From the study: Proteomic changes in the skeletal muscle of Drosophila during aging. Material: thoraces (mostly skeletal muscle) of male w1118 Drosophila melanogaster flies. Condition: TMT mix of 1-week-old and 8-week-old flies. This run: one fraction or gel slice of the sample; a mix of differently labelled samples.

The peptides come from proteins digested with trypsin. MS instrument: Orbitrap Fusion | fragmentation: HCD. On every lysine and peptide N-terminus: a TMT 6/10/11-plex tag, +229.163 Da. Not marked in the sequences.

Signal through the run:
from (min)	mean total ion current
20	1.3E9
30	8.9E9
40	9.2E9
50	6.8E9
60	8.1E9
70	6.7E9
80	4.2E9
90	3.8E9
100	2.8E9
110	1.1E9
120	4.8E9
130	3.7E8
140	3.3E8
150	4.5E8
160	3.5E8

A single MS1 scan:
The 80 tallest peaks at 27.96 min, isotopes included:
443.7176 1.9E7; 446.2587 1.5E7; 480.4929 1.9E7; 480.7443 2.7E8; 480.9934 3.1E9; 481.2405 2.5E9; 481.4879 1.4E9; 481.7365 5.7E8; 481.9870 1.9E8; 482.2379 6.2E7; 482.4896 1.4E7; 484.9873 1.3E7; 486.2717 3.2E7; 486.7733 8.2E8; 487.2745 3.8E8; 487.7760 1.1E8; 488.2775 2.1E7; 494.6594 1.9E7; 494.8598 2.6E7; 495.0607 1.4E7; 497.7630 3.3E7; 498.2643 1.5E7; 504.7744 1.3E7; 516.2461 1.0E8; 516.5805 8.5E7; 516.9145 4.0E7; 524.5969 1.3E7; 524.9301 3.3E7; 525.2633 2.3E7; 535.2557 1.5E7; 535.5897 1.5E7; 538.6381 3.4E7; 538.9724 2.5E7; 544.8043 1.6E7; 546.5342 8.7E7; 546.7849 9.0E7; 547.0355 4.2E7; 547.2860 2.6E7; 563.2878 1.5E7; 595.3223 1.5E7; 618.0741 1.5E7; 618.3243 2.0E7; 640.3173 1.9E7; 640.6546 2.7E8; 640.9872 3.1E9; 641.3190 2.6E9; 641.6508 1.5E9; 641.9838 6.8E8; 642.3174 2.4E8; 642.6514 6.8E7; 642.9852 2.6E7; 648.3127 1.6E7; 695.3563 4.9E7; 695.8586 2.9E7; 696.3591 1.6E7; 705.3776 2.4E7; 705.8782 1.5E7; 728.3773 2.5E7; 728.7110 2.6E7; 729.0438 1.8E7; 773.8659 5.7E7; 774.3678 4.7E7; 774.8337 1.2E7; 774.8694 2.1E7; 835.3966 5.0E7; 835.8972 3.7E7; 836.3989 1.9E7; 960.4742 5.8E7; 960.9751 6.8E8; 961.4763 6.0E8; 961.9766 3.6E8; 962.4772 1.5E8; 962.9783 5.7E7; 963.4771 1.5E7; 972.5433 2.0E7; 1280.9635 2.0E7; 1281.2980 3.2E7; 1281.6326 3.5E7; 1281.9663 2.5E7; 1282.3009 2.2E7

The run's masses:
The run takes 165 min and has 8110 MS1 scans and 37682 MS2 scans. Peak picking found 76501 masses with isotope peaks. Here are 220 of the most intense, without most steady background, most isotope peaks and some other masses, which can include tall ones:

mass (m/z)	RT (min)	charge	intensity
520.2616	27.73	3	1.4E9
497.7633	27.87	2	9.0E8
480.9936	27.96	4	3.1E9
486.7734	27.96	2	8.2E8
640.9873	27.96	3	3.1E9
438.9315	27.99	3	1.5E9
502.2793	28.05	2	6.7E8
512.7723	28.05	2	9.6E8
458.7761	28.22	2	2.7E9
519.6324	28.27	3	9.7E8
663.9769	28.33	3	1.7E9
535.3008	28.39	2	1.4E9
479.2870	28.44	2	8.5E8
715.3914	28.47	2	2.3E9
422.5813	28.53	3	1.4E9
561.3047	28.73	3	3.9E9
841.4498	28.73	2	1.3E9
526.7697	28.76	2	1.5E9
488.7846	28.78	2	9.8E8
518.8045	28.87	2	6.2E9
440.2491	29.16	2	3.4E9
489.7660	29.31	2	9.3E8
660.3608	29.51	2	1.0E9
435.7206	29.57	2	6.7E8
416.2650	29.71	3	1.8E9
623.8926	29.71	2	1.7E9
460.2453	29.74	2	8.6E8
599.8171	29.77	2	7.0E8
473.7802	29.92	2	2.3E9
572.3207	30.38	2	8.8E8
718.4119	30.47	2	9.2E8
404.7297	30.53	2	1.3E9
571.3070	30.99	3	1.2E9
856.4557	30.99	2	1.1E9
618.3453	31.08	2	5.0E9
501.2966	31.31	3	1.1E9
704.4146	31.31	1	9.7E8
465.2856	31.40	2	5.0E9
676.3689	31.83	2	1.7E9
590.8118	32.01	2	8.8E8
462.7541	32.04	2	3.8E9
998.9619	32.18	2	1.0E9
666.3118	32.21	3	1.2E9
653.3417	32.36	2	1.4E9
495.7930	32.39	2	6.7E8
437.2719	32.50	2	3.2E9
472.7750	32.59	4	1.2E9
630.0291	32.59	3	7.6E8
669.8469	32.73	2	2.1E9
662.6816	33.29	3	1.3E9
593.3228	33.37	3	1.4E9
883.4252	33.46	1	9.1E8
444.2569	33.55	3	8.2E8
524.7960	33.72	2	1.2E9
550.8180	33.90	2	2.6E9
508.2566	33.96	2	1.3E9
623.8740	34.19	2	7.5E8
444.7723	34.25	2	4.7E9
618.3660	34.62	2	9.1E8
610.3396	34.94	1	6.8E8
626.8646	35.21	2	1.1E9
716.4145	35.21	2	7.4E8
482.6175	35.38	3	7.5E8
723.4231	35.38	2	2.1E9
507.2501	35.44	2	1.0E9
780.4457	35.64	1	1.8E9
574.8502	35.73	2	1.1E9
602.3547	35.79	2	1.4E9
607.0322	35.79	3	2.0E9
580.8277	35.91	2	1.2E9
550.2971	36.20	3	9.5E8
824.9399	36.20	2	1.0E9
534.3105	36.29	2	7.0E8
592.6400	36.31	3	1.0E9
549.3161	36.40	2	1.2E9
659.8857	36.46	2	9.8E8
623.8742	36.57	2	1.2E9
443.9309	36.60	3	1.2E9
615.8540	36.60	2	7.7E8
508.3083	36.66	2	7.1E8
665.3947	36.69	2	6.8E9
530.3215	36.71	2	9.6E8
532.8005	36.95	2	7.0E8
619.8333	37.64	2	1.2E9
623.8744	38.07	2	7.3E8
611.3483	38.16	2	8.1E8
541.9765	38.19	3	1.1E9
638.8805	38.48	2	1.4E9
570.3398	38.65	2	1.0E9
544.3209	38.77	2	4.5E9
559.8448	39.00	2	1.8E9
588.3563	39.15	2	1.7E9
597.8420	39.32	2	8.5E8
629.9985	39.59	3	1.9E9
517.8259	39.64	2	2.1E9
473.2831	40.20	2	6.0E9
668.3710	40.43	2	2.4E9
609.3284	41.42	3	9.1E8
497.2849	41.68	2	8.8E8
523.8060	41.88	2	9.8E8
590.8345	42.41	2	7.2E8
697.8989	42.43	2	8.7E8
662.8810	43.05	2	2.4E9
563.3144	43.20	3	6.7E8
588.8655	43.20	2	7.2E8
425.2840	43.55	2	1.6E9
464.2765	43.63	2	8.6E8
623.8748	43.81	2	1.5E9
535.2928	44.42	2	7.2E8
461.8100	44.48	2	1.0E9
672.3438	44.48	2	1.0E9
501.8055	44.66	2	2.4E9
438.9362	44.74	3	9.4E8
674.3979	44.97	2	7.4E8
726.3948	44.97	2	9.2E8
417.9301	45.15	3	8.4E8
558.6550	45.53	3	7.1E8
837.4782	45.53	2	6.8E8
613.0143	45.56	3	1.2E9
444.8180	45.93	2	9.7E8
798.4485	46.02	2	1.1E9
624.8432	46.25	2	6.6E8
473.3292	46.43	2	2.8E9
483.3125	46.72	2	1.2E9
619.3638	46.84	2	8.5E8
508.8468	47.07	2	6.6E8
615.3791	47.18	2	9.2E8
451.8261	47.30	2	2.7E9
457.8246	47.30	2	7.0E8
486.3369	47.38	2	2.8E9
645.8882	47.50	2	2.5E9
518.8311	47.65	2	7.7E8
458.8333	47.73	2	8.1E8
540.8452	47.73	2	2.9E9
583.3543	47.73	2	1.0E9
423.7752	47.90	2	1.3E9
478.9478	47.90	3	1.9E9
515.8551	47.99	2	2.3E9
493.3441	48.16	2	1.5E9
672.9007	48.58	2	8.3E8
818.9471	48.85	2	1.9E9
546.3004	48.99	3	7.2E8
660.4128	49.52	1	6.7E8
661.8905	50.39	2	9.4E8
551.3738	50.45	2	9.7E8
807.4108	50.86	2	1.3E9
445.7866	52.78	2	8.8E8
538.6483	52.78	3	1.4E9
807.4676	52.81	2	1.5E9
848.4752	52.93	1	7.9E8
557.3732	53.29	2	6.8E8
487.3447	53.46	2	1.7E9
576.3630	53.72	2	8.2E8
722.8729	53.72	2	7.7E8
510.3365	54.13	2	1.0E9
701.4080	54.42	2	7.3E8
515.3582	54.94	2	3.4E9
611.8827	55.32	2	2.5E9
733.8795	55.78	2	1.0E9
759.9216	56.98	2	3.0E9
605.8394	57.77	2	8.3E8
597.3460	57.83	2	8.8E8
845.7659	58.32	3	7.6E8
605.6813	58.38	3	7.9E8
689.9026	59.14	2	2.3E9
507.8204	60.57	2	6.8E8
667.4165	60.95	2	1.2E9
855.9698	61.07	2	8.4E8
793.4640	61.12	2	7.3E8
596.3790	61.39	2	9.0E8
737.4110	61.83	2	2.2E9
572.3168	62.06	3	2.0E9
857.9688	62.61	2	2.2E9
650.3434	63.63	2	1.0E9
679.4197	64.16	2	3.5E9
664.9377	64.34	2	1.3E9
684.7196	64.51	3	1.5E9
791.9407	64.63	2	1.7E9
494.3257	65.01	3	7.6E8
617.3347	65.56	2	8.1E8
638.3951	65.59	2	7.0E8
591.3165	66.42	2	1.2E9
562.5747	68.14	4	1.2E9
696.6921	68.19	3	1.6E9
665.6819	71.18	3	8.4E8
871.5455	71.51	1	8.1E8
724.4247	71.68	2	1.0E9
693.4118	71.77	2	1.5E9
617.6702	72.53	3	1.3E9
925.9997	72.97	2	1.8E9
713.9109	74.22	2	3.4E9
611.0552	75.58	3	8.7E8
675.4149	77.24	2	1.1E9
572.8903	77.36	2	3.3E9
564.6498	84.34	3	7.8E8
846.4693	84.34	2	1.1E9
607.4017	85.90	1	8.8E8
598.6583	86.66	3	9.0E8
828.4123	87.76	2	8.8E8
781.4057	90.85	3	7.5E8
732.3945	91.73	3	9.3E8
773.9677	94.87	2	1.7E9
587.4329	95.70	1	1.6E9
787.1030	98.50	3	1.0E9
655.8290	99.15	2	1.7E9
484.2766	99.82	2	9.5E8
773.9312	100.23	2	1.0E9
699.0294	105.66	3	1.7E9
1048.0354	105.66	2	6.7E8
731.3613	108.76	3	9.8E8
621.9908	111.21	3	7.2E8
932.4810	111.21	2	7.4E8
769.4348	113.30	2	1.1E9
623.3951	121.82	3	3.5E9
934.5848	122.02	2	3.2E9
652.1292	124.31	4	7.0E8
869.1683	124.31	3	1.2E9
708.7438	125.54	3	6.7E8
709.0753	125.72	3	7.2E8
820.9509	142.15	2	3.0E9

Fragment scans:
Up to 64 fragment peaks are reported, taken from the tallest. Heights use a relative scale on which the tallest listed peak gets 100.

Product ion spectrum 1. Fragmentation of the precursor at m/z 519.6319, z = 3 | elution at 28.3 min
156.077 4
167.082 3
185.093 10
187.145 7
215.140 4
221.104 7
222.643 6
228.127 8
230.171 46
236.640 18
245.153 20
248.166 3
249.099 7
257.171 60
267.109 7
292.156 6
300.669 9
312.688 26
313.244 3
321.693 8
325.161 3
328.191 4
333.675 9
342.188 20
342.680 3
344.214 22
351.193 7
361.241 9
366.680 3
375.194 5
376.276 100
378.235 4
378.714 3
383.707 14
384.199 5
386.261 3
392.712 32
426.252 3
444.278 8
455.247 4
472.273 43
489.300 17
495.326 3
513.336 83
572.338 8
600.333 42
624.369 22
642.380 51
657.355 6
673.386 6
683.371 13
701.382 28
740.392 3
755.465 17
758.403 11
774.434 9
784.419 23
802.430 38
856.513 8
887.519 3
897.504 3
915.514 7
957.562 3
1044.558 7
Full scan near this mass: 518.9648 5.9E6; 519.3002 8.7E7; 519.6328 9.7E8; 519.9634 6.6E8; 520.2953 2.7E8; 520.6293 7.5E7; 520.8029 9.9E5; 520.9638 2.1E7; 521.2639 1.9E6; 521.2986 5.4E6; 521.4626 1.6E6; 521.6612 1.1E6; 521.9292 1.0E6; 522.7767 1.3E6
Peptide: NQQTTIEHK
Confidence in the match: 99%
Assigned peaks:
156.077 4 none
167.082 3 none
185.093 10 none
187.145 7 int. TI-CO
215.140 4 int. TI
221.104 7 none
222.643 6 none
228.127 8 none
230.171 46 cleaved tag
236.640 18 none
245.153 20 none
248.166 3 none
249.099 7 int. EH-H2O
257.171 60 y2 2+
267.109 7 int. EH
292.156 6 none
300.669 9 none
312.688 26 y3-H2O 2+
313.244 3 none
321.693 8 y3 2+
325.161 3 none
328.191 4 none
333.675 9 none
342.188 20 none
342.680 3 none
344.214 22 b1
351.193 7 none
361.241 9 none
366.680 3 none
375.194 5 none
376.276 100 y1
378.235 4 y4 2+
378.714 3 none
383.707 14 none
384.199 5 none
386.261 3 none
392.712 32 none
426.252 3 none
444.278 8 a2
455.247 4 b2-NH3
472.273 43 b2
489.300 17 none
495.326 3 y2-H2O
513.336 83 y2
572.338 8 a3
600.333 42 b3
624.369 22 y3-H2O
642.380 51 y3
657.355 6 none
673.386 6 a4
683.371 13 b4-H2O
701.382 28 b4
740.392 3 none
755.465 17 y4
758.403 11 none
774.434 9 a5
784.419 23 b5-H2O
802.430 38 b5
856.513 8 y5
887.519 3 a6
897.504 3 b6-H2O
915.514 7 b6
957.562 3 y6
1044.558 7 b7

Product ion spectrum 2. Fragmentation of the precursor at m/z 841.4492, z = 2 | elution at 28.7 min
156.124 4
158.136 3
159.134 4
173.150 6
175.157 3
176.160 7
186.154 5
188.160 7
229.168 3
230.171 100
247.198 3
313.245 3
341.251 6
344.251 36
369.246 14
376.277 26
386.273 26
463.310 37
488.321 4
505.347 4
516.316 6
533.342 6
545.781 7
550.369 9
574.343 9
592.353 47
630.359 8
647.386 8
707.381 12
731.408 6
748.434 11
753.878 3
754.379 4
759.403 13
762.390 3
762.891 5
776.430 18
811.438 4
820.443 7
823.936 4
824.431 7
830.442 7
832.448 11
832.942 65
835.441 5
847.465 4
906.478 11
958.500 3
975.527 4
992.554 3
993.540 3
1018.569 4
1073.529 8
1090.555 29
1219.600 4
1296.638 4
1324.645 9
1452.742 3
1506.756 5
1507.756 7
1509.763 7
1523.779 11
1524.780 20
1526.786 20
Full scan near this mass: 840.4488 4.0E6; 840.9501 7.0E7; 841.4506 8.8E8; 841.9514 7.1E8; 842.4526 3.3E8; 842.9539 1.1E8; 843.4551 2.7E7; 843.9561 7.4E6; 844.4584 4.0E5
Peptide: RFNEAQDESK
Confidence in the match: 99%
Assigned peaks:
156.124 4 none
158.136 3 none
159.134 4 none
173.150 6 none
175.157 3 none
176.160 7 none
186.154 5 none
188.160 7 none
229.168 3 none
230.171 100 cleaved tag
247.198 3 none
313.245 3 none
341.251 6 none
344.251 36 none
369.246 14 none
376.277 26 y1
386.273 26 b1
463.310 37 y2
488.321 4 none
505.347 4 a2
516.316 6 b2-NH3
533.342 6 b2
545.781 7 b7 2+
550.369 9 none
574.343 9 y3-H2O
592.353 47 y3
630.359 8 b3-NH3
647.386 8 b3
707.381 12 y4
731.408 6 none
748.434 11 a4
753.878 3 none
754.379 4 none
759.403 13 b4-NH3
762.390 3 none
762.891 5 none
776.430 18 b4
811.438 4 none
820.443 7 none
823.936 4 none
824.431 7 none
830.442 7 b5-NH3
832.448 11 precursor-H2O 2+
832.942 65 precursor-NH3 2+
835.441 5 y5
847.465 4 b5
906.478 11 y6
958.500 3 b6-NH3
975.527 4 b6
992.554 3 none
993.540 3 none
1018.569 4 none
1073.529 8 b7-NH3
1090.555 29 b7
1219.600 4 b8
1296.638 4 y9
1324.645 9 none
1452.742 3 none
1506.756 5 none
1507.756 7 none
1509.763 7 none
1523.779 11 none
1524.780 20 none
1526.786 20 none

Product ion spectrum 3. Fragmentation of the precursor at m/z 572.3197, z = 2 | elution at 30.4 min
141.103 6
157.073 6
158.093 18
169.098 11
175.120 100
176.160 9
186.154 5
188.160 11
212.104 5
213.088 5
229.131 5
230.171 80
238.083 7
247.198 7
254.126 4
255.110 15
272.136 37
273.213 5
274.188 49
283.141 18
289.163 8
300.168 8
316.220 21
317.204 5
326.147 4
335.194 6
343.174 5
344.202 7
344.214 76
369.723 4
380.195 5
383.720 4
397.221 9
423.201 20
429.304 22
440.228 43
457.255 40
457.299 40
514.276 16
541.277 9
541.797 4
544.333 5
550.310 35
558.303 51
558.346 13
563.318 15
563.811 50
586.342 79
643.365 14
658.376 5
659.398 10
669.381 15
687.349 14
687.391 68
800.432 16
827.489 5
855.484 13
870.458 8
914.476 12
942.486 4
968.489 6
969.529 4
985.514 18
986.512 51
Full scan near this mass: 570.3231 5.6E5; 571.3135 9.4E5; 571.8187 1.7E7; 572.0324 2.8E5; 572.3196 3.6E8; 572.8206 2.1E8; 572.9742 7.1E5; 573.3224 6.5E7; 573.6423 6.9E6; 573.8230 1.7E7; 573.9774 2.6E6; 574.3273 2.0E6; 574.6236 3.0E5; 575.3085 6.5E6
Peptide: NLETPANR
Confidence in the match: 99%
Assigned peaks:
141.103 6 int. PA-CO
157.073 6 none
158.093 18 y1-NH3
169.098 11 int. PA
175.120 100 y1
176.160 9 none
186.154 5 none
188.160 11 none
212.104 5 none
213.088 5 none
229.131 5 y4 2+
230.171 80 cleaved tag
238.083 7 none
247.198 7 none
254.126 4 none
255.110 15 none
272.136 37 y2-NH3
273.213 5 none
274.188 49 none
283.141 18 int. PAN
289.163 8 y2
300.168 8 none
316.220 21 a1
317.204 5 none
326.147 4 none
335.194 6 none
343.174 5 y3-NH3
344.202 7 none
344.214 76 b1
369.723 4 none
380.195 5 none
383.720 4 none
397.221 9 none
423.201 20 none
429.304 22 a2
440.228 43 y4-NH3
457.255 40 y4
457.299 40 b2
514.276 16 none
541.277 9 y5-NH3
541.797 4 none
544.333 5 none
550.310 35 none
558.303 51 y5
558.346 13 a3
563.318 15 precursor-H2O 2+
563.811 50 precursor-NH3 2+
586.342 79 b3
643.365 14 none
658.376 5 none
659.398 10 a4
669.381 15 b4-H2O
687.349 14 y6
687.391 68 b4
800.432 16 y7
827.489 5 a6
855.484 13 b6
870.458 8 none
914.476 12 none
942.486 4 none
968.489 6 none
969.529 4 b7
985.514 18 none
986.512 51 none

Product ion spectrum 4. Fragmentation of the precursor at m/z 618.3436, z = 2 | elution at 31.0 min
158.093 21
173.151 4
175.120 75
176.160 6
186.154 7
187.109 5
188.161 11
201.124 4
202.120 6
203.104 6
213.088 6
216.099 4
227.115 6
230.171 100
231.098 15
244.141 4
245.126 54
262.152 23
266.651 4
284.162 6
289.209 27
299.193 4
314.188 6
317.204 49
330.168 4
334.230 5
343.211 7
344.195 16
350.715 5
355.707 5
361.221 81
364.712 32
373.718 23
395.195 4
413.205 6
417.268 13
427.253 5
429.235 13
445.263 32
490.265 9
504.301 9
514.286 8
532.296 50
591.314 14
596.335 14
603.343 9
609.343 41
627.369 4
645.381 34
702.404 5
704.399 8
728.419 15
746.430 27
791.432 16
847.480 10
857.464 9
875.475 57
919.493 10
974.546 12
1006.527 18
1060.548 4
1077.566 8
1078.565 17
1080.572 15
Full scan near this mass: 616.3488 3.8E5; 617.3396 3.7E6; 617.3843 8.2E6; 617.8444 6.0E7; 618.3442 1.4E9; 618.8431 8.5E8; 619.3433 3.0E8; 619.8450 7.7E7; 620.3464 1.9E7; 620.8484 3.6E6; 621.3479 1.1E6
Peptide: SQSLTEVSR
Confidence in the match: 99%
Assigned peaks:
158.093 21 y1-NH3
173.151 4 none
175.120 75 y1
176.160 6 none
186.154 7 none
187.109 5 int. VS
188.161 11 none
201.124 4 int. SL
202.120 6 none
203.104 6 int. TE-CO
213.088 6 int. TE-H2O
216.099 4 int. QS
227.115 6 none
230.171 100 cleaved tag
231.098 15 int. TE
244.141 4 y2-H2O
245.126 54 y2-NH3
262.152 23 y2
266.651 4 none
284.162 6 none
289.209 27 a1
299.193 4 none
314.188 6 none
317.204 49 b1
330.168 4 int. TEV
334.230 5 none
343.211 7 y3-H2O
344.195 16 y3-NH3
350.715 5 none
355.707 5 none
361.221 81 y3
364.712 32 none
373.718 23 none
395.195 4 none
413.205 6 none
417.268 13 a2
427.253 5 b2-H2O
429.235 13 none
445.263 32 b2
490.265 9 y4
504.301 9 a3
514.286 8 b3-H2O
532.296 50 b3
591.314 14 y5
596.335 14 none
603.343 9 none
609.343 41 precursor-H2O 2+
627.369 4 b4-H2O
645.381 34 b4
702.404 5 none
704.399 8 y6
728.419 15 b5-H2O
746.430 27 b5
791.432 16 y7
847.480 10 a6
857.464 9 b6-H2O
875.475 57 b6
919.493 10 y8
974.546 12 b7
1006.527 18 none
1060.548 4 none
1077.566 8 none
1078.565 17 none
1080.572 15 none

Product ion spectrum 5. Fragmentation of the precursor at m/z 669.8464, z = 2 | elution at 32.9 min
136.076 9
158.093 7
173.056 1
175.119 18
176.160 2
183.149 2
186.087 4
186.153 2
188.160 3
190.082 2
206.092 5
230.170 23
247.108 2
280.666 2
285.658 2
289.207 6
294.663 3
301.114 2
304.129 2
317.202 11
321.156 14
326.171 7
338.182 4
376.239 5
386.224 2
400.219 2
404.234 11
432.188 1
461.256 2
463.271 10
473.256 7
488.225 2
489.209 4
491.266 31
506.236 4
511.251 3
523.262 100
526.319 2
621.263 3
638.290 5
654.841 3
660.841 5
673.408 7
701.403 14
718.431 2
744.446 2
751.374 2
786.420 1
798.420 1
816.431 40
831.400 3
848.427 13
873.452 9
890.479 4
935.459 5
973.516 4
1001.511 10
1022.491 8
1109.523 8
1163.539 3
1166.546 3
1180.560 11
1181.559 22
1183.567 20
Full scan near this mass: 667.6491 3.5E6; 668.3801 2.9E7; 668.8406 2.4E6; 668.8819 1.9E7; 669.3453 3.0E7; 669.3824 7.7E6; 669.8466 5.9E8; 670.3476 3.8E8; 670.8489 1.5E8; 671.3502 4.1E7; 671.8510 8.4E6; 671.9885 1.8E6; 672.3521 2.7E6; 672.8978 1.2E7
Peptide: SSSPLDGQYR
Confidence in the match: 99%
Assigned peaks:
136.076 9 immonium Y
158.093 7 y1-NH3
173.056 1 int. DG
175.119 18 y1
176.160 2 none
183.149 2 none
186.087 4 int. GQ
186.153 2 none
188.160 3 none
190.082 2 none
206.092 5 none
230.170 23 cleaved tag
247.108 2 none
280.666 2 none
285.658 2 none
289.207 6 a1
294.663 3 none
301.114 2 int. DGQ
304.129 2 none
317.202 11 b1
321.156 14 y2-NH3
326.171 7 int. PLD
338.182 4 y2
376.239 5 a2
386.224 2 b2-H2O
400.219 2 none
404.234 11 b2
432.188 1 none
461.256 2 none
463.271 10 a3
473.256 7 b3-H2O
488.225 2 none
489.209 4 none
491.266 31 b3
506.236 4 y4-NH3
511.251 3 int. PLDGQ
523.262 100 y4
526.319 2 none
621.263 3 y5-NH3
638.290 5 y5
654.841 3 none
660.841 5 precursor-H2O 2+
673.408 7 a5
701.403 14 b5
718.431 2 none
744.446 2 none
751.374 2 y6
786.420 1 none
798.420 1 b6-H2O
816.431 40 b6
831.400 3 y7-NH3
848.427 13 y7
873.452 9 b7
890.479 4 none
935.459 5 y8
973.516 4 a8
1001.511 10 b8
1022.491 8 y9
1109.523 8 none
1163.539 3 none
1166.546 3 none
1180.560 11 none
1181.559 22 none
1183.567 20 none

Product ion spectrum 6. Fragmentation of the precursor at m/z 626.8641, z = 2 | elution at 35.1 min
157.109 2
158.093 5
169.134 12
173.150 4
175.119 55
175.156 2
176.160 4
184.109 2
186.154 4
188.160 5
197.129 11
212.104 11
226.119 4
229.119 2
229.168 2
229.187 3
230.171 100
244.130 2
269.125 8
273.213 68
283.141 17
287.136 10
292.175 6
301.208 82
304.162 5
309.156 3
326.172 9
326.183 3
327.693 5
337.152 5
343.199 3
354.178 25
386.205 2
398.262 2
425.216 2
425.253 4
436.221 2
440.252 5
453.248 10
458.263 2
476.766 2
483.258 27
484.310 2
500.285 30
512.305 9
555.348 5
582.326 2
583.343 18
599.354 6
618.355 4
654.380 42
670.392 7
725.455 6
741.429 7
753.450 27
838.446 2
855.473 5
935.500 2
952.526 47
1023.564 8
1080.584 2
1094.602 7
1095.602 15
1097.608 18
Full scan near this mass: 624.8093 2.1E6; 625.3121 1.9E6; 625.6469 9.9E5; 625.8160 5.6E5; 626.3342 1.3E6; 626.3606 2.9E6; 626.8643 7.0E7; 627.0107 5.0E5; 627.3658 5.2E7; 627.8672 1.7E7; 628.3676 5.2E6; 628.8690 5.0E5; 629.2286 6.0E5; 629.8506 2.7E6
Peptide: APNAAVPVER
Confidence in the match: 99%
Assigned peaks:
157.109 2 y1-H2O
158.093 5 y1-NH3
169.134 12 int. VP-CO
173.150 4 none
175.119 55 y1
175.156 2 none
176.160 4 none
184.109 2 int. PN-CO
186.154 4 none
188.160 5 none
197.129 11 int. VP
212.104 11 int. PN
226.119 4 none
229.119 2 int. VE
229.168 2 none
229.187 3 none
230.171 100 cleaved tag
244.130 2 none
269.125 8 none
273.213 68 a1
283.141 17 int. PNA
287.136 10 y2-NH3
292.175 6 none
301.208 82 b1
304.162 5 y2
309.156 3 none
326.172 9 int. PVE
326.183 3 none
327.693 5 none
337.152 5 none
343.199 3 none
354.178 25 int. PNAA
386.205 2 y3-NH3
398.262 2 b2
425.216 2 none
425.253 4 none
436.221 2 none
440.252 5 none
453.248 10 int. PNAAV
458.263 2 none
476.766 2 y9 2+
483.258 27 y4-NH3
484.310 2 a3
500.285 30 y4
512.305 9 b3
555.348 5 a4
582.326 2 y5-NH3
583.343 18 b4
599.354 6 y5
618.355 4 precursor-NH3 2+
654.380 42 b5
670.392 7 y6
725.455 6 a6
741.429 7 y7
753.450 27 b6
838.446 2 y8-NH3
855.473 5 y8
935.500 2 y9-NH3
952.526 47 y9
1023.564 8 none
1080.584 2 none
1094.602 7 none
1095.602 15 none
1097.608 18 none

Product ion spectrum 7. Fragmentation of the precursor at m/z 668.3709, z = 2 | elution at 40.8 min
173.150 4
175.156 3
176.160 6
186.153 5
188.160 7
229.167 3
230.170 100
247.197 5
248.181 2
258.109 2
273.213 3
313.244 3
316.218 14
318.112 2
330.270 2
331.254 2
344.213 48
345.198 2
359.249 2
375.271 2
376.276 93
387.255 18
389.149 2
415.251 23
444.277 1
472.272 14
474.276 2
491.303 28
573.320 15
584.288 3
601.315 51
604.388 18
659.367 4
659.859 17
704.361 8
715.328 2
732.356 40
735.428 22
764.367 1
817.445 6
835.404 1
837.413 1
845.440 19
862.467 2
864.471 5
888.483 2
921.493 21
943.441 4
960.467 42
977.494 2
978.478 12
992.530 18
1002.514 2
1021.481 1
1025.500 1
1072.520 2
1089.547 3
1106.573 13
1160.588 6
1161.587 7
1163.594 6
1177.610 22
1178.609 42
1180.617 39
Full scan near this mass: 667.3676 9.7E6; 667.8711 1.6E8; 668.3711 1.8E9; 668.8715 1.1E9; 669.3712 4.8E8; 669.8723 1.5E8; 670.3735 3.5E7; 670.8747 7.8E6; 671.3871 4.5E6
Peptide: NAGEMIDK
Confidence in the match: 99%
Assigned peaks:
173.150 4 none
175.156 3 none
176.160 6 none
186.153 5 none
188.160 7 none
229.167 3 none
230.170 100 cleaved tag
247.197 5 none
248.181 2 none
258.109 2 int. AGE
273.213 3 none
313.244 3 none
316.218 14 a1
318.112 2 int. GEM
330.270 2 none
331.254 2 none
344.213 48 b1
345.198 2 none
359.249 2 y1-NH3
375.271 2 none
376.276 93 y1
387.255 18 a2
389.149 2 int. AGEM
415.251 23 b2
444.277 1 a3
472.272 14 b3
474.276 2 y2-NH3
491.303 28 y2
573.320 15 a4
584.288 3 b4-NH3
601.315 51 b4
604.388 18 y3
659.367 4 precursor-H2O 2+
659.859 17 precursor-NH3 2+
704.361 8 a5
715.328 2 b5-NH3
732.356 40 b5
735.428 22 y4
764.367 1 none
817.445 6 a6
835.404 1 none
837.413 1 none
845.440 19 b6
862.467 2 none
864.471 5 y5
888.483 2 none
921.493 21 y6
943.441 4 b7-NH3
960.467 42 b7
977.494 2 none
978.478 12 none
992.530 18 y7
1002.514 2 none
1021.481 1 none
1025.500 1 none
1072.520 2 none
1089.547 3 none
1106.573 13 none
1160.588 6 none
1161.587 7 none
1163.594 6 none
1177.610 22 none
1178.609 42 none
1180.617 39 none

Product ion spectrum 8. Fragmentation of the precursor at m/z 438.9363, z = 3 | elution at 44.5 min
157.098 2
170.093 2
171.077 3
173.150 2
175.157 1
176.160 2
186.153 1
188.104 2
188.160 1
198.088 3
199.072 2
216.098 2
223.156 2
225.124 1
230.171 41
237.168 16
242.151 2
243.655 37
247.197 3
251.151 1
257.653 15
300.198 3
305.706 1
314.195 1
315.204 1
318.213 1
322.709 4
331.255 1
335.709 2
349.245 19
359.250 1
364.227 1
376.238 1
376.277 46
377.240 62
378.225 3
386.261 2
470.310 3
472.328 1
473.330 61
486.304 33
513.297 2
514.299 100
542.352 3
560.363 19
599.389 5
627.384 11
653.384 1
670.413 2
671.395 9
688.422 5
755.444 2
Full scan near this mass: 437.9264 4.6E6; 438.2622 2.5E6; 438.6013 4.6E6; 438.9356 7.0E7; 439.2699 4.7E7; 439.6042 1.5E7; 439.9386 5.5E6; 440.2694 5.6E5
Peptide: FHIQSPK
Confidence in the match: 99%
Assigned peaks:
157.098 2 none
170.093 2 none
171.077 3 none
173.150 2 none
175.157 1 none
176.160 2 none
186.153 1 none
188.104 2 int. QS-CO
188.160 1 none
198.088 3 int. QS-H2O
199.072 2 none
216.098 2 int. QS
223.156 2 int. HI-CO
225.124 1 none
230.171 41 cleaved tag
237.168 16 y2 2+
242.151 2 int. IQ
243.655 37 none
247.197 3 none
251.151 1 int. HI
257.653 15 b2 2+
300.198 3 none
305.706 1 none
314.195 1 b3 2+
315.204 1 none
318.213 1 none
322.709 4 none
331.255 1 none
335.709 2 y4-H2O 2+
349.245 19 a1
359.250 1 y1-NH3
364.227 1 none
376.238 1 none
376.277 46 y1
377.240 62 b1
378.225 3 b4 2+
386.261 2 none
470.310 3 none
472.328 1 none
473.330 61 y2
486.304 33 a2
513.297 2 none
514.299 100 b2
542.352 3 y3-H2O
560.363 19 y3
599.389 5 a3
627.384 11 b3
653.384 1 none
670.413 2 y4-H2O
671.395 9 y4-NH3
688.422 5 y4
755.444 2 b4

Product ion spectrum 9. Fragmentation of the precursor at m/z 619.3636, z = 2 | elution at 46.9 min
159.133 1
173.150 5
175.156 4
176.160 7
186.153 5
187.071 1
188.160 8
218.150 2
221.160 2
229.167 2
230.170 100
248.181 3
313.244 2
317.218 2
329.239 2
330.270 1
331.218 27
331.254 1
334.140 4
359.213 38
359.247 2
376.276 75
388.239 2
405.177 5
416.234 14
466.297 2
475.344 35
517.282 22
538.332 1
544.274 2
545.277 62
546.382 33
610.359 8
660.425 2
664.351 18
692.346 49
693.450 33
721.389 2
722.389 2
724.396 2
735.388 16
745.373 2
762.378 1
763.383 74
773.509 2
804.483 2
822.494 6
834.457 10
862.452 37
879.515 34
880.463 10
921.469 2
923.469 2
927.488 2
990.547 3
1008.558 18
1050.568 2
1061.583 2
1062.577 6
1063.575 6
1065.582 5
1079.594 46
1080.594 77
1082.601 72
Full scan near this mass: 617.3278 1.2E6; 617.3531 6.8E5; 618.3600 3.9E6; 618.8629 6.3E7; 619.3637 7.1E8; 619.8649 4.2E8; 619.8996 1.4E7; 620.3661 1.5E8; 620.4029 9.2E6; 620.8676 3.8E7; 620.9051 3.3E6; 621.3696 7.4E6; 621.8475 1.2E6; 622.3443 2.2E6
Peptide: EGEFAVK
Confidence in the match: 99%
Assigned peaks:
159.133 1 none
173.150 5 none
175.156 4 none
176.160 7 none
186.153 5 none
187.071 1 int. GE
188.160 8 none
218.150 2 none
221.160 2 none
229.167 2 none
230.170 100 cleaved tag
248.181 3 none
313.244 2 none
317.218 2 none
329.239 2 none
330.270 1 none
331.218 27 a1
331.254 1 none
334.140 4 int. GEF
359.213 38 b1
359.247 2 y1-NH3
376.276 75 y1
388.239 2 a2
405.177 5 int. GEFA
416.234 14 b2
466.297 2 none
475.344 35 y2
517.282 22 a3
538.332 1 none
544.274 2 none
545.277 62 b3
546.382 33 y3
610.359 8 precursor-H2O 2+
660.425 2 none
664.351 18 a4
692.346 49 b4
693.450 33 y4
721.389 2 none
722.389 2 none
724.396 2 none
735.388 16 a5
745.373 2 b5-H2O
762.378 1 none
763.383 74 b5
773.509 2 none
804.483 2 y5-H2O
822.494 6 y5
834.457 10 a6
862.452 37 b6
879.515 34 y6
880.463 10 none
921.469 2 none
923.469 2 none
927.488 2 none
990.547 3 none
1008.558 18 none
1050.568 2 none
1061.583 2 none
1062.577 6 none
1063.575 6 none
1065.582 5 none
1079.594 46 none
1080.594 77 none
1082.601 72 none

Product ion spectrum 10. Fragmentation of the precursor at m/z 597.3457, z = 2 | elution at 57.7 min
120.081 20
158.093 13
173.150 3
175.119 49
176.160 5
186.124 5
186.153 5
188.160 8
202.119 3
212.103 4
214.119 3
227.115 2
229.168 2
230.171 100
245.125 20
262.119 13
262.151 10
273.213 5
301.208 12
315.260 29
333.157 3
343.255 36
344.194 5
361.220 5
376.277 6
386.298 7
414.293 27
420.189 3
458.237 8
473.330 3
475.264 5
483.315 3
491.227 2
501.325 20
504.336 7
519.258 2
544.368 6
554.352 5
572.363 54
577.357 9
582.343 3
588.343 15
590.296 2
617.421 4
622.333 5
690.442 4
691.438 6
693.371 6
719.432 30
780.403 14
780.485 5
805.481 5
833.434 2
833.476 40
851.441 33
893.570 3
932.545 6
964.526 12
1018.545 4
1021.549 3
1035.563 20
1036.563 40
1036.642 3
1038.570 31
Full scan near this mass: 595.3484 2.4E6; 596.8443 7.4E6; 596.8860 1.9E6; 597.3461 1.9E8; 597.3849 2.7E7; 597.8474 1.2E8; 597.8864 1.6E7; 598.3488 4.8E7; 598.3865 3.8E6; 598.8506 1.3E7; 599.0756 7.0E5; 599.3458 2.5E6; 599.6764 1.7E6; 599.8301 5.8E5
Peptide: LASAFNVSR
Confidence in the match: 99%
Assigned peaks:
120.081 20 immonium F
158.093 13 y1-NH3
173.150 3 none
175.119 49 y1
176.160 5 none
186.124 5 int. NV-CO
186.153 5 none
188.160 8 none
202.119 3 none
212.103 4 none
214.119 3 int. NV
227.115 2 none
229.168 2 none
230.171 100 cleaved tag
245.125 20 y2-NH3
262.119 13 int. FN
262.151 10 y2
273.213 5 none
301.208 12 none
315.260 29 a1
333.157 3 int. AFN
343.255 36 b1
344.194 5 y3-NH3
361.220 5 y3
376.277 6 none
386.298 7 a2
414.293 27 b2
420.189 3 int. SAFN
458.237 8 y4-NH3
473.330 3 a3
475.264 5 y4
483.315 3 b3-H2O
491.227 2 none
501.325 20 b3
504.336 7 none
519.258 2 none
544.368 6 a4
554.352 5 b4-H2O
572.363 54 b4
577.357 9 none
582.343 3 none
588.343 15 precursor-H2O 2+
590.296 2 none
617.421 4 none
622.333 5 y5
690.442 4 none
691.438 6 a5
693.371 6 y6
719.432 30 b5
780.403 14 y7
780.485 5 none
805.481 5 a6
833.434 2 y8-H2O
833.476 40 b6
851.441 33 y8
893.570 3 none
932.545 6 b7
964.526 12 none
1018.545 4 none
1021.549 3 none
1035.563 20 none
1036.563 40 none
1036.642 3 none
1038.570 31 none

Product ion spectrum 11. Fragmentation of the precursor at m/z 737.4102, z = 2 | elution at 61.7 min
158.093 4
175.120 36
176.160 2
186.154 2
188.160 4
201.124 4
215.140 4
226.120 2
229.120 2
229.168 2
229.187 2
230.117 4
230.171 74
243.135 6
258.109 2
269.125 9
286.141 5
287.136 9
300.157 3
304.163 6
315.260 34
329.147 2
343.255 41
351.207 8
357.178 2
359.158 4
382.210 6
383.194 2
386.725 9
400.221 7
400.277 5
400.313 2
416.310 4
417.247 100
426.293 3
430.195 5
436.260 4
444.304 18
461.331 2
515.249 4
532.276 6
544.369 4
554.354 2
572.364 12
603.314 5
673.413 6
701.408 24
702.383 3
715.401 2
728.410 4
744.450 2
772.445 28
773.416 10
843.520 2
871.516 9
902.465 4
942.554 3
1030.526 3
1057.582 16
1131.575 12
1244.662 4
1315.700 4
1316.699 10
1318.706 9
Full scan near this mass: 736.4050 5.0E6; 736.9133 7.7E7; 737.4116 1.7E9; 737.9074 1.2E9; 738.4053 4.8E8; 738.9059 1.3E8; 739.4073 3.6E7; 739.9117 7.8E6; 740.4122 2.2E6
Peptide: LTQEAVADLER
Confidence in the match: 99%
Assigned peaks:
158.093 4 y1-NH3
175.120 36 y1
176.160 2 none
186.154 2 none
188.160 4 none
201.124 4 int. DL-CO
215.140 4 int. LE-CO
226.120 2 none
229.120 2 int. DL
229.168 2 none
229.187 2 none
230.117 4 int. TQ
230.171 74 cleaved tag
243.135 6 int. LE
258.109 2 int. QE
269.125 9 none
286.141 5 int. VAD
287.136 9 y2-NH3
300.157 3 int. EAV
304.163 6 y2
315.260 34 a1
329.147 2 int. QEA
343.255 41 b1
351.207 8 none
357.178 2 int. AVAD
359.158 4 int. TQE
382.210 6 none
383.194 2 none
386.725 9 none
400.221 7 y3-NH3
400.277 5 none
400.313 2 none
416.310 4 a2
417.247 100 y3
426.293 3 b2-H2O
430.195 5 int. TQEA
436.260 4 none
444.304 18 b2
461.331 2 none
515.249 4 y4-NH3
532.276 6 y4
544.369 4 a3
554.354 2 b3-H2O
572.364 12 b3
603.314 5 y5
673.413 6 a4
701.408 24 b4
702.383 3 y6
715.401 2 none
728.410 4 precursor-H2O 2+
744.450 2 a5
772.445 28 b5
773.416 10 y7
843.520 2 a6
871.516 9 b6
902.465 4 y8
942.554 3 b7
1030.526 3 y9
1057.582 16 b8
1131.575 12 y10
1244.662 4 none
1315.700 4 none
1316.699 10 none
1318.706 9 none

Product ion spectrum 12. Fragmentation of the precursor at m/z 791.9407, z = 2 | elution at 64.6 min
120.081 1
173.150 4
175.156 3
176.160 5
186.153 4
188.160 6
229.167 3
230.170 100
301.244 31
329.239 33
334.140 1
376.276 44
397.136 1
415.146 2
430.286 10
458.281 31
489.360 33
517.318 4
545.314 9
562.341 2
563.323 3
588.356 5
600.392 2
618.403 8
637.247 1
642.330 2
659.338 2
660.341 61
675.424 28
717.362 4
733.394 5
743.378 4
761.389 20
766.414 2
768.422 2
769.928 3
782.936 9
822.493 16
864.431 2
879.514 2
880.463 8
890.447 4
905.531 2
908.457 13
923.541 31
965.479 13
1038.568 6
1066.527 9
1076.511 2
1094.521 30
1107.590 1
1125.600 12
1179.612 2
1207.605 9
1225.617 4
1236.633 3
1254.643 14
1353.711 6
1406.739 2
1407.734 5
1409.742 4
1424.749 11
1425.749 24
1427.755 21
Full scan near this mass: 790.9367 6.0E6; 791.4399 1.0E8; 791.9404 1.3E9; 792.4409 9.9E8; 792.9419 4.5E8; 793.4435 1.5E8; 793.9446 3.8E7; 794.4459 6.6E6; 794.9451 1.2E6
Peptide: VESDTFGELK
Confidence in the match: 99%
Assigned peaks:
120.081 1 immonium F
173.150 4 none
175.156 3 none
176.160 5 none
186.153 4 none
188.160 6 none
229.167 3 none
230.170 100 cleaved tag
301.244 31 a1
329.239 33 b1
334.140 1 int. FGE
376.276 44 y1
397.136 1 none
415.146 2 none
430.286 10 a2
458.281 31 b2
489.360 33 y2
517.318 4 a3
545.314 9 b3
562.341 2 none
563.323 3 none
588.356 5 none
600.392 2 y3-H2O
618.403 8 y3
637.247 1 none
642.330 2 b4-H2O
659.338 2 none
660.341 61 b4
675.424 28 y4
717.362 4 none
733.394 5 a5
743.378 4 b5-H2O
761.389 20 b5
766.414 2 none
768.422 2 none
769.928 3 none
782.936 9 precursor-H2O 2+
822.493 16 y5
864.431 2 none
879.514 2 none
880.463 8 a6
890.447 4 b6-H2O
905.531 2 y6-H2O
908.457 13 b6
923.541 31 y6
965.479 13 b7
1038.568 6 y7
1066.527 9 a8
1076.511 2 b8-H2O
1094.521 30 b8
1107.590 1 y8-H2O
1125.600 12 y8
1179.612 2 a9
1207.605 9 b9
1225.617 4 none
1236.633 3 y9-H2O
1254.643 14 y9
1353.711 6 none
1406.739 2 none
1407.734 5 none
1409.742 4 none
1424.749 11 none
1425.749 24 none
1427.755 21 none

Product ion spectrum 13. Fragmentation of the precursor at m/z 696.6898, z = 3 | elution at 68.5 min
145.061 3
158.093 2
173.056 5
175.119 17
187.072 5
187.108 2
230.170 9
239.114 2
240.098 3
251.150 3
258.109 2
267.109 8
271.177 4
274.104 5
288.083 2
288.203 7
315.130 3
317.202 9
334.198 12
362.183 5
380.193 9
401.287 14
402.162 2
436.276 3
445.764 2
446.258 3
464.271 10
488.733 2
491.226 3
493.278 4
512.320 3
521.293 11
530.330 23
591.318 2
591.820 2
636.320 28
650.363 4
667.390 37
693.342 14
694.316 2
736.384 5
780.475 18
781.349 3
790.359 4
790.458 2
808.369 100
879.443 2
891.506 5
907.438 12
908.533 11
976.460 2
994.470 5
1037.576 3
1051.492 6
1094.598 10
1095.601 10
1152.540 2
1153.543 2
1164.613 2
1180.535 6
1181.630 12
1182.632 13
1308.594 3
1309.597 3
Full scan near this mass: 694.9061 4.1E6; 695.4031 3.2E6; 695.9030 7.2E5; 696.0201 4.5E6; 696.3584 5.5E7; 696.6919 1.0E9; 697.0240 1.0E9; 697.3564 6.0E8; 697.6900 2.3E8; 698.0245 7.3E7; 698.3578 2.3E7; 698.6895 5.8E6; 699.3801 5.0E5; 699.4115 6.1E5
Peptide: SFGDGDVSGEQLHEILR
Confidence in the match: 99%
Assigned peaks:
145.061 3 int. SG
158.093 2 y1-NH3
173.056 5 int. GD
175.119 17 y1
187.072 5 int. GE
187.108 2 int. VS
230.170 9 cleaved tag
239.114 2 int. HE-CO
240.098 3 int. EQ-H2O
251.150 3 int. LH
258.109 2 int. EQ
267.109 8 int. HE
271.177 4 y2-NH3
274.104 5 int. SGE
288.083 2 int. DGD
288.203 7 y2
315.130 3 int. GEQ
317.202 9 b1
334.198 12 y5 2+
362.183 5 int. LHE-H2O
380.193 9 int. LHE
401.287 14 y3
402.162 2 int. SGEQ
436.276 3 a2
445.764 2 y7-H2O 2+
446.258 3 b2-H2O
464.271 10 b2
488.733 2 none
491.226 3 none
493.278 4 int. LHEI
512.320 3 y4-H2O
521.293 11 b3
530.330 23 y4
591.318 2 y10 2+
591.820 2 y10 2+ isotope
636.320 28 b4
650.363 4 y5-NH3
667.390 37 y5
693.342 14 b5
694.316 2 none
736.384 5 none
780.475 18 y6
781.349 3 none
790.359 4 b6-H2O
790.458 2 none
808.369 100 b6
879.443 2 a7
891.506 5 y7-NH3
907.438 12 b7
908.533 11 y7
976.460 2 b8-H2O
994.470 5 b8
1037.576 3 y8
1051.492 6 b9
1094.598 10 y9
1095.601 10 y9 isotope
1152.540 2 a10
1153.543 2 a10 isotope
1164.613 2 y10-NH3
1180.535 6 b10
1181.630 12 y10
1182.632 13 y10 isotope
1308.594 3 b11
1309.597 3 b11 isotope

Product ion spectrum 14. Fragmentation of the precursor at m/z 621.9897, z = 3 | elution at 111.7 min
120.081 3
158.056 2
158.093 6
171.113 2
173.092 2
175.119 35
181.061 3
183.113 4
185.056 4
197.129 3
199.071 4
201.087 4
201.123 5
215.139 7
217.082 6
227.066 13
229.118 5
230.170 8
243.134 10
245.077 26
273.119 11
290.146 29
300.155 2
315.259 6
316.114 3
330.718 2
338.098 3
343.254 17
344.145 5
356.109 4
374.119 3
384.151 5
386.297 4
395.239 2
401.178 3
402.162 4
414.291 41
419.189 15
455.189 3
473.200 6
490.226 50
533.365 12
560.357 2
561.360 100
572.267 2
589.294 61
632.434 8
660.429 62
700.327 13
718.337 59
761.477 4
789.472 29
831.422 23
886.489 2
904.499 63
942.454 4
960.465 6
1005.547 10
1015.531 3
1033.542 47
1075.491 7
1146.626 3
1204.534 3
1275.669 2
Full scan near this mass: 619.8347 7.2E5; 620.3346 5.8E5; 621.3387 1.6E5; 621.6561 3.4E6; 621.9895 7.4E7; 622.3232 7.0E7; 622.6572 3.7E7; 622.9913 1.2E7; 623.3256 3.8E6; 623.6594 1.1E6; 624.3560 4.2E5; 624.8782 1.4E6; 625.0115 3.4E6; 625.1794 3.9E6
Peptide: LAFVEDELEVAEDR
Confidence in the match: 99%
Assigned peaks:
120.081 3 immonium F
158.056 2 none
158.093 6 y1-NH3
171.113 2 int. VA
173.092 2 int. AE-CO
175.119 35 y1
181.061 3 none
183.113 4 none
185.056 4 none
197.129 3 none
199.071 4 none
201.087 4 int. AE
201.123 5 int. VE-CO
215.139 7 int. EL-CO
217.082 6 int. ED-CO
227.066 13 int. ED-H2O
229.118 5 int. VE
230.170 8 cleaved tag
243.134 10 int. EL
245.077 26 int. ED
273.119 11 y2-NH3
290.146 29 y2
300.155 2 int. EVA
315.259 6 a1
316.114 3 int. AED
330.718 2 none
338.098 3 none
343.254 17 b1
344.145 5 int. VED
356.109 4 int. EDE-H2O
374.119 3 int. EDE
384.151 5 none
386.297 4 a2
395.239 2 none
401.178 3 y3-H2O
402.162 4 y3-NH3
414.291 41 b2
419.189 15 y3
455.189 3 none
473.200 6 y4-NH3
490.226 50 y4
533.365 12 a3
560.357 2 none
561.360 100 b3
572.267 2 y5-NH3
589.294 61 y5
632.434 8 a4
660.429 62 b4
700.327 13 y6-H2O
718.337 59 y6
761.477 4 a5
789.472 29 b5
831.422 23 y7
886.489 2 b6-H2O
904.499 63 b6
942.454 4 y8-H2O
960.465 6 y8
1005.547 10 a7
1015.531 3 b7-H2O
1033.542 47 b7
1075.491 7 y9
1146.626 3 b8
1204.534 3 y10
1275.669 2 b9

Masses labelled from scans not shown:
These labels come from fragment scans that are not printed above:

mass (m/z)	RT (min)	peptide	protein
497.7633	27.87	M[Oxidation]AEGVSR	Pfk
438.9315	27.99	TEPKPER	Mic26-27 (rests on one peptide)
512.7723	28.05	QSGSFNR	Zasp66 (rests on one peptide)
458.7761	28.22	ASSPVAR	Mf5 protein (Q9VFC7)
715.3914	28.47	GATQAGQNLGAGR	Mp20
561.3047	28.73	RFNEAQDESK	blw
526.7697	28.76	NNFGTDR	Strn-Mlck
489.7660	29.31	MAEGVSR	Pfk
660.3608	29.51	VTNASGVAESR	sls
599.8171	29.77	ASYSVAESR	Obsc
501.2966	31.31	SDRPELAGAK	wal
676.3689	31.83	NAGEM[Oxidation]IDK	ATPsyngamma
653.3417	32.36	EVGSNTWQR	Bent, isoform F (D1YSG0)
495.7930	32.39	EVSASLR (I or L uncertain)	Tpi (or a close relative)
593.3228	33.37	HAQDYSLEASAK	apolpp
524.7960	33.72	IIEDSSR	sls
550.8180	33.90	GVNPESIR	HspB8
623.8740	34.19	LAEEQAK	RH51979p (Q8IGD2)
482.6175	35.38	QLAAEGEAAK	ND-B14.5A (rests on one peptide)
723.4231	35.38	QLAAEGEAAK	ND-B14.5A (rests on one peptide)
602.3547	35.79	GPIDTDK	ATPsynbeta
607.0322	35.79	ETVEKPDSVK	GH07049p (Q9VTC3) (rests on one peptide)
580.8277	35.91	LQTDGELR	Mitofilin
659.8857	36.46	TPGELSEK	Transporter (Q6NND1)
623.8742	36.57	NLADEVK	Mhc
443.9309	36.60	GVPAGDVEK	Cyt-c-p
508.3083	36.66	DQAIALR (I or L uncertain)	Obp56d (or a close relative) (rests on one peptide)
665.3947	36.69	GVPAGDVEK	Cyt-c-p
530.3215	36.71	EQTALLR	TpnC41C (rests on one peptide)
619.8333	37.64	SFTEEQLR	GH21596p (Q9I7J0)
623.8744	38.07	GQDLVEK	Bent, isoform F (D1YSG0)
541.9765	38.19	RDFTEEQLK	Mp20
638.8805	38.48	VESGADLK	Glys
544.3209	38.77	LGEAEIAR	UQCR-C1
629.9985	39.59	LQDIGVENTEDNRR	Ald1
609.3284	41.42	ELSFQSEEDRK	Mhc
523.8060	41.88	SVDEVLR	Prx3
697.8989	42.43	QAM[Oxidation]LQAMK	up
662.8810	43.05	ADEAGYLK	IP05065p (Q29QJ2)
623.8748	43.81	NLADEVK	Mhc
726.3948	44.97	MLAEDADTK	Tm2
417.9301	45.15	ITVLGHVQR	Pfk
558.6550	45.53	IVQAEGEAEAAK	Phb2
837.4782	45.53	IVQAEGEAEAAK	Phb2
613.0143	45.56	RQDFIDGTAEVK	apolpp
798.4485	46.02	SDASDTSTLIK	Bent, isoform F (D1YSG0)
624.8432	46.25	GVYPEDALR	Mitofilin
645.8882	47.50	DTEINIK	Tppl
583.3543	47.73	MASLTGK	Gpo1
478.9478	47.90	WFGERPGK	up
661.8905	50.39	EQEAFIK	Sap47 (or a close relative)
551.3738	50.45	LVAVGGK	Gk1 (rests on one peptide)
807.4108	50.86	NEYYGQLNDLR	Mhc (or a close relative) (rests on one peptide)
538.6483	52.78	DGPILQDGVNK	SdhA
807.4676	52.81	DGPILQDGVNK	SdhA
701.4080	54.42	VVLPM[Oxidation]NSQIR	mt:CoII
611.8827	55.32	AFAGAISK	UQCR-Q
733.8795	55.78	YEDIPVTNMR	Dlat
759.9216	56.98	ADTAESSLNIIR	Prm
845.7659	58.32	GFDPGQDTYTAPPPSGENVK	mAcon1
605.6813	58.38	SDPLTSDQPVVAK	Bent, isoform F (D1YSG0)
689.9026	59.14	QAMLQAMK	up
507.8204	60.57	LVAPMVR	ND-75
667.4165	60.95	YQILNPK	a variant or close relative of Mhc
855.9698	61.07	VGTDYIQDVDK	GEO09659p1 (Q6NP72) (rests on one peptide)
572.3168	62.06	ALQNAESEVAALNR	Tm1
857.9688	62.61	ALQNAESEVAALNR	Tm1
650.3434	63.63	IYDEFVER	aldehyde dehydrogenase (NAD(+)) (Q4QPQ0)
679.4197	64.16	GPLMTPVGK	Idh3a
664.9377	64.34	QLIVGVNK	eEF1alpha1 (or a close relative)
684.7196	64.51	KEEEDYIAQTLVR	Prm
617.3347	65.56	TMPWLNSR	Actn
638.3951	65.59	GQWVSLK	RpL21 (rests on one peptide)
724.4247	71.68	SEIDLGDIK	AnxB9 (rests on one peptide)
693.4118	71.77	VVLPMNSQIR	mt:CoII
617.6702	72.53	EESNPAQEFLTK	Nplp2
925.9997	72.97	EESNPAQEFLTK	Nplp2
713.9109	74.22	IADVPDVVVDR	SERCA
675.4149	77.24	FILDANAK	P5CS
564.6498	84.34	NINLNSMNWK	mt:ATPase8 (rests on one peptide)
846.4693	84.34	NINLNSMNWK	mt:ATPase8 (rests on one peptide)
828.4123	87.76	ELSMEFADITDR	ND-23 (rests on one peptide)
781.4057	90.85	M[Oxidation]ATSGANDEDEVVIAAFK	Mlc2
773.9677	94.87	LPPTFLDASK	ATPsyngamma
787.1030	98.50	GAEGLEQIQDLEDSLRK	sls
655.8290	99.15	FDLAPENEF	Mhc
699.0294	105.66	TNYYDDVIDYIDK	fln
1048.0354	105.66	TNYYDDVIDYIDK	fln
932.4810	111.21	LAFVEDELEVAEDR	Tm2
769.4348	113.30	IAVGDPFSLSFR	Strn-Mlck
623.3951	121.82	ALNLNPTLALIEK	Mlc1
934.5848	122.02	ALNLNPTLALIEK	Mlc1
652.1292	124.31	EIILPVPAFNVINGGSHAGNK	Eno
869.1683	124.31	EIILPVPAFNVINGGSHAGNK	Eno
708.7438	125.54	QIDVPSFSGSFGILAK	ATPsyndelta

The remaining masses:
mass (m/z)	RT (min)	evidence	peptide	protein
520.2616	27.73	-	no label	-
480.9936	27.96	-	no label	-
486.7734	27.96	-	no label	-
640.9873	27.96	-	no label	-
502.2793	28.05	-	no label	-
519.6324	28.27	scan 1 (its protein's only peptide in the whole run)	NQQTTIEHK	RpS7 (rests on one peptide)
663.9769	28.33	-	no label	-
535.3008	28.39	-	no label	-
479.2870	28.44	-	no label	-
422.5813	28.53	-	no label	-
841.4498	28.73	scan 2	RFNEAQDESK	blw
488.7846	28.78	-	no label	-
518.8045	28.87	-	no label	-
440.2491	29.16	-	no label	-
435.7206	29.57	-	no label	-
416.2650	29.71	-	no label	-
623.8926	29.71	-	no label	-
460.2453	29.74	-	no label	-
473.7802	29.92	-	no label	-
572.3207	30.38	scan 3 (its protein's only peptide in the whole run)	NLETPANR	Gs1 (rests on one peptide)
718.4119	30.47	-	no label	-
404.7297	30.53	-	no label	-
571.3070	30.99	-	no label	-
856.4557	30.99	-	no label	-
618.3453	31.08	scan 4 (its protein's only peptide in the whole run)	SQSLTEVSR	Idh3g (rests on one peptide)
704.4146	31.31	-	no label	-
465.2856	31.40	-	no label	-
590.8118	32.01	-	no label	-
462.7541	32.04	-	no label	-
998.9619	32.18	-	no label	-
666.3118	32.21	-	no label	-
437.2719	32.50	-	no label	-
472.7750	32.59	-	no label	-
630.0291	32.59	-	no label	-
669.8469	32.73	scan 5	SSSPLDGQYR	Prm
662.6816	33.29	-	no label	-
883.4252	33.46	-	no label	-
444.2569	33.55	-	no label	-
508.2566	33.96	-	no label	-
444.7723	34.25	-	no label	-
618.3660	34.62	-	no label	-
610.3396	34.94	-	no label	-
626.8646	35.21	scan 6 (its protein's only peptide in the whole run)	APNAAVPVER	Ak2 (rests on one peptide)
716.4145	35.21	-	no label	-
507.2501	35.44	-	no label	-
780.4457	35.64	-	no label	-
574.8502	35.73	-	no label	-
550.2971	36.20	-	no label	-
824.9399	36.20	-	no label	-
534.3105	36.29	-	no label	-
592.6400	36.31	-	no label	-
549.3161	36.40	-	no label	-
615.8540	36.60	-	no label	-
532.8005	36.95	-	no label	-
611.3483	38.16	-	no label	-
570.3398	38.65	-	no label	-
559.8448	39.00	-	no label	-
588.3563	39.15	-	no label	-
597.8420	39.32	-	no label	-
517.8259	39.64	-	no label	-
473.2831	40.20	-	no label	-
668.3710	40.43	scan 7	NAGEMIDK	ATPsyngamma
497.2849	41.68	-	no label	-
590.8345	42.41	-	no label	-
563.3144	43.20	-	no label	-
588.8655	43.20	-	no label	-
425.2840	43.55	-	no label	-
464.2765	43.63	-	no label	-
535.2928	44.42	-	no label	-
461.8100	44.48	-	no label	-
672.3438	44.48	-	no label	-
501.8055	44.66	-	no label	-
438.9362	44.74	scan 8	FHIQSPK	apolpp
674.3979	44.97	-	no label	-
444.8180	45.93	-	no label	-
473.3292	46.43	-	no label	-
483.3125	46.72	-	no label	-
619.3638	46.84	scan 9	EGEFAVK	Bent, isoform F (D1YSG0)
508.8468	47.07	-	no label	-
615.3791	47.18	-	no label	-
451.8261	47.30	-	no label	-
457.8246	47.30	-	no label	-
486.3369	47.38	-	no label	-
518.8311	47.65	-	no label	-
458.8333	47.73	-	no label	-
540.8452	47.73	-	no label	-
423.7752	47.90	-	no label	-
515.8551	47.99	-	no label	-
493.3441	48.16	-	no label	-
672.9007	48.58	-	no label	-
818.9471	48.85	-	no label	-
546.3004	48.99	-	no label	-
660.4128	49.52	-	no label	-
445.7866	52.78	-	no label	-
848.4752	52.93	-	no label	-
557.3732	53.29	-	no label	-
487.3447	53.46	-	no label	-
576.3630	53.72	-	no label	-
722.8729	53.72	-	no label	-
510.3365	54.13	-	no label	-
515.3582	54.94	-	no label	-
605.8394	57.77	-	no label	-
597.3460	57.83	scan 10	LASAFNVSR	Mtpbeta
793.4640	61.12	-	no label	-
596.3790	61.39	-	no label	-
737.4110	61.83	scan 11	LTQEAVADLER	Mhc
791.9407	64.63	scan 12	VESDTFGELK	Fum1
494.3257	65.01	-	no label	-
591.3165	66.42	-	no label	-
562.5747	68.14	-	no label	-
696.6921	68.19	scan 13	SFGDGDVSGEQLHEILR	Gpo1
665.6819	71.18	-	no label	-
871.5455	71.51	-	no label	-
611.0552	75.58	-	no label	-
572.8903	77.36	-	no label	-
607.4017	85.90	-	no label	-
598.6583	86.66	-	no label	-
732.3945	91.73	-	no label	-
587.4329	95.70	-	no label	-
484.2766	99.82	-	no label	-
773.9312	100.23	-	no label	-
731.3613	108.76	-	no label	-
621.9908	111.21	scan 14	LAFVEDELEVAEDR	Tm2
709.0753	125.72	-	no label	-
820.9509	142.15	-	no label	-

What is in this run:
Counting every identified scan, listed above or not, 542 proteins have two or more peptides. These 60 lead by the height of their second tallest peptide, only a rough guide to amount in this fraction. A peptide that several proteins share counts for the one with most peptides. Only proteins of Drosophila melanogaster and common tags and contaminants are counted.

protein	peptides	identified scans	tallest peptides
ATP synthase subunit alpha, mitochondrial (blw, P35381)	9	58	5.9E9 3.9E9 5.6E7
Troponin T, skeletal muscle (up, P19351)	7	266	2.3E9 1.9E9 2.4E7
Myosin heavy chain, muscle (Mhc, P05661)	46	157	2.2E9 1.7E9 1.6E9
ATP synthase subunit gamma, mitochondrial (ATPsyngamma, O01666)	5	79	2.4E9 1.7E9 5.6E6
Paramyosin, short form (Prm, P35416)	3	19	2.1E9 1.5E9 1.8E6
Apolipophorins (apolpp, Q9V496)	17	44	1.4E9 1.2E9 9.4E8
Bent, isoform F (bt, D1YSG0)	33	96	1.4E9 1.1E9 8.5E8
Stretchin-Mlck, isoform U (Strn-Mlck, A0A0B4KG35)	15	33	1.5E9 1.1E9 1.3E8
Muscle-specific protein 20 (Mp20, P14318)	3	6	2.3E9 1.1E9 9.4E7
Titin (sls, Q9I7U4)	41	107	1.2E9 1.0E9 1.0E9
Glycerol-3-phosphate dehydrogenase (Gpo1, Q7K569)	4	32	1.6E9 1.0E9 4.0E7
ATP-dependent 6-phosphofructokinase (Pfk, P52034)	6	19	9.3E8 8.4E8 1.3E8
Tropomyosin-2 (Tm2, P09491)	5	46	9.2E8 7.4E8 4.0E7
MICOS complex subunit Mic60 (Mitofilin, P91928)	6	11	1.2E9 6.6E8 5.9E8
Delta-1-pyrroline-5-carboxylate synthase (P5CS, Q9VNW6)	4	54	1.1E9 6.0E8 4.5E7
ATP synthase subunit beta, mitochondrial (ATPsynbeta, Q05825)	12	40	1.4E9 5.9E8 4.2E8
NADH-ubiquinone oxidoreductase 75 kDa subunit, mitochondrial (ND-75, Q94511)	2	31	6.8E8 5.7E8
Flightin (fln, P35554)	2	111	1.7E9 5.5E8
Fatty acid synthase (FASN1, B7Z001)	10	28	6.5E8 4.9E8 4.8E8
Fructose-bisphosphate aldolase (Ald1, P07764)	5	28	1.9E9 4.4E8 1.3E7
Enolase (Eno, P15007)	9	52	1.2E9 4.3E8 8.4E7
IP05065p (Q29QJ2)	3	19	2.4E9 4.3E8 0
Microtubule-associated protein futsch (futsch, Q9W596)	10	21	5.9E8 3.8E8 2.3E8
Protein Obscurin (Obsc, A8DYP0)	10	18	7.0E8 3.8E8 2.9E8
Keratin, type II cytoskeletal 1 (KRT1, P04264, Homo sapiens), a common contaminant	3	11	3.8E8 3.6E8 1.1E8
RH51979p (CG1648, Q8IGD2)	4	15	7.5E8 3.5E8 2.3E8
GH21596p (Dmel\CG5023, Q9I7J0)	3	14	1.2E9 3.1E8 5.7E5
NADH dehydrogenase [ubiquinone] 1 alpha subcomplex subunit 9, mitochondrial (CG6020-RA, A0A024E3A5)	3	27	6.2E8 2.7E8 1.7E8
Annexin B10 (AnxB10, P22465)	3	13	4.5E8 2.7E8 2.4E7
Thioredoxin-dependent peroxide reductase, mitochondrial (Prx3, Q9VEJ0)	2	12	9.8E8 2.7E8
Moesin/ezrin/radixin homolog 1 (Moe, P46150)	4	9	4.3E8 2.7E8 1.1E7
Isoform F of Synapse-associated protein of 47 kDa (Sap47, Q960T2-4) (or a close relative)	3	9	9.4E8 2.7E8 3.2E6
Short stop, isoform H (shot, A1Z9J3)	19	39	3.7E8 2.6E8 2.3E8
Probable citrate synthase, mitochondrial (Cs1, Q9W401)	9	52	2.5E9 2.5E8 1.4E7
Paramyosin, long form (Prm, P35415)	10	32	3.0E9 2.5E8 5.0E7
Tropomyosin-1, isoforms 33/34 (Tm1, P49455)	5	30	2.2E9 2.5E8 1.3E8
Ryanodine receptor (RyR, Q24498)	11	24	2.6E8 2.4E8 1.5E8
fumarate hydratase (Fum1, Q8SXM1)	5	20	1.7E9 2.4E8 5.1E6
Spectrin alpha chain (alpha-Spec, P13395)	9	31	2.3E8 2.3E8 2.1E8
Probable cytochrome P450 6a20 (Cyp6a20, Q9V773)	5	18	5.0E8 2.3E8 1.3E7
Uncharacterized protein, isoform G (CG6239, M9NE59)	7	11	2.5E8 2.2E8 5.7E7
Transitional endoplasmic reticulum ATPase TER94 (TER94, Q7KN62)	3	10	5.1E8 2.2E8 8.2E6
Serpin, putative (Spn43Ab, Q9U5W8)	4	9	3.4E8 2.2E8 1.8E7
alanine transaminase (Alat, Q9VYD9)	5	125	2.8E8 1.7E8 5.3E6
Calcium-transporting ATPase sarcoplasmic/endoplasmic reticulum type (SERCA, P22700)	9	20	3.7E8 1.7E8 4.9E7
Probable isocitrate dehydrogenase [NAD] subunit alpha, mitochondrial (Idh3a, Q9VWH4)	4	86	3.5E9 1.5E8 1.1E7
Heat shock protein 60A (Hsp60A, O02649)	4	11	9.5E8 1.5E8 4.2E7
acetyl-CoA C-acyltransferase (Mtpbeta, O77466)	3	5	8.8E8 1.5E8 5.4E5
RE23625p (HspB8, Q8IQW5)	2	4	2.6E9 1.5E8
Uncharacterized protein, isoform C (Dmel\CG8547, Q0E980)	5	13	3.8E8 1.4E8 1.2E7
AP-2 complex subunit alpha (AP-2alpha, P91926)	3	6	4.4E8 1.4E8 2.8E7
Mitochondrial proton/calcium exchanger protein (Letm1, P91927)	2	3	1.5E8 1.4E8
Synaptotagmin 1 (Syt1, P21521)	3	8	1.3E8 1.3E8 6.1E6
IP17216p (RpL23a, A1A6X4)	2	6	2.5E8 1.3E8
Muscle-specific protein 300 kDa (Msp300, M9MRD1)	21	42	1.6E8 1.2E8 1.1E8
Limpet, isoform K (Lmpt, Q7KUQ6)	5	8	3.0E8 1.2E8 7.6E7
AFG3 like matrix AAA peptidase subunit 2, isoform A (Afg3l2, Q8T4G5)	4	16	3.0E8 1.1E8 2.3E7
Spectrin beta chain (beta-Spec, Q00963)	6	10	1.7E8 1.1E8 3.6E7
Terribly reduced optic lobes, isoform BD (trol, A0ACD4DAU3)	5	10	3.7E8 1.1E8 3.8E7
Transporter (CG1732, Q6NND1)	3	6	9.8E8 1.1E8 2.0E6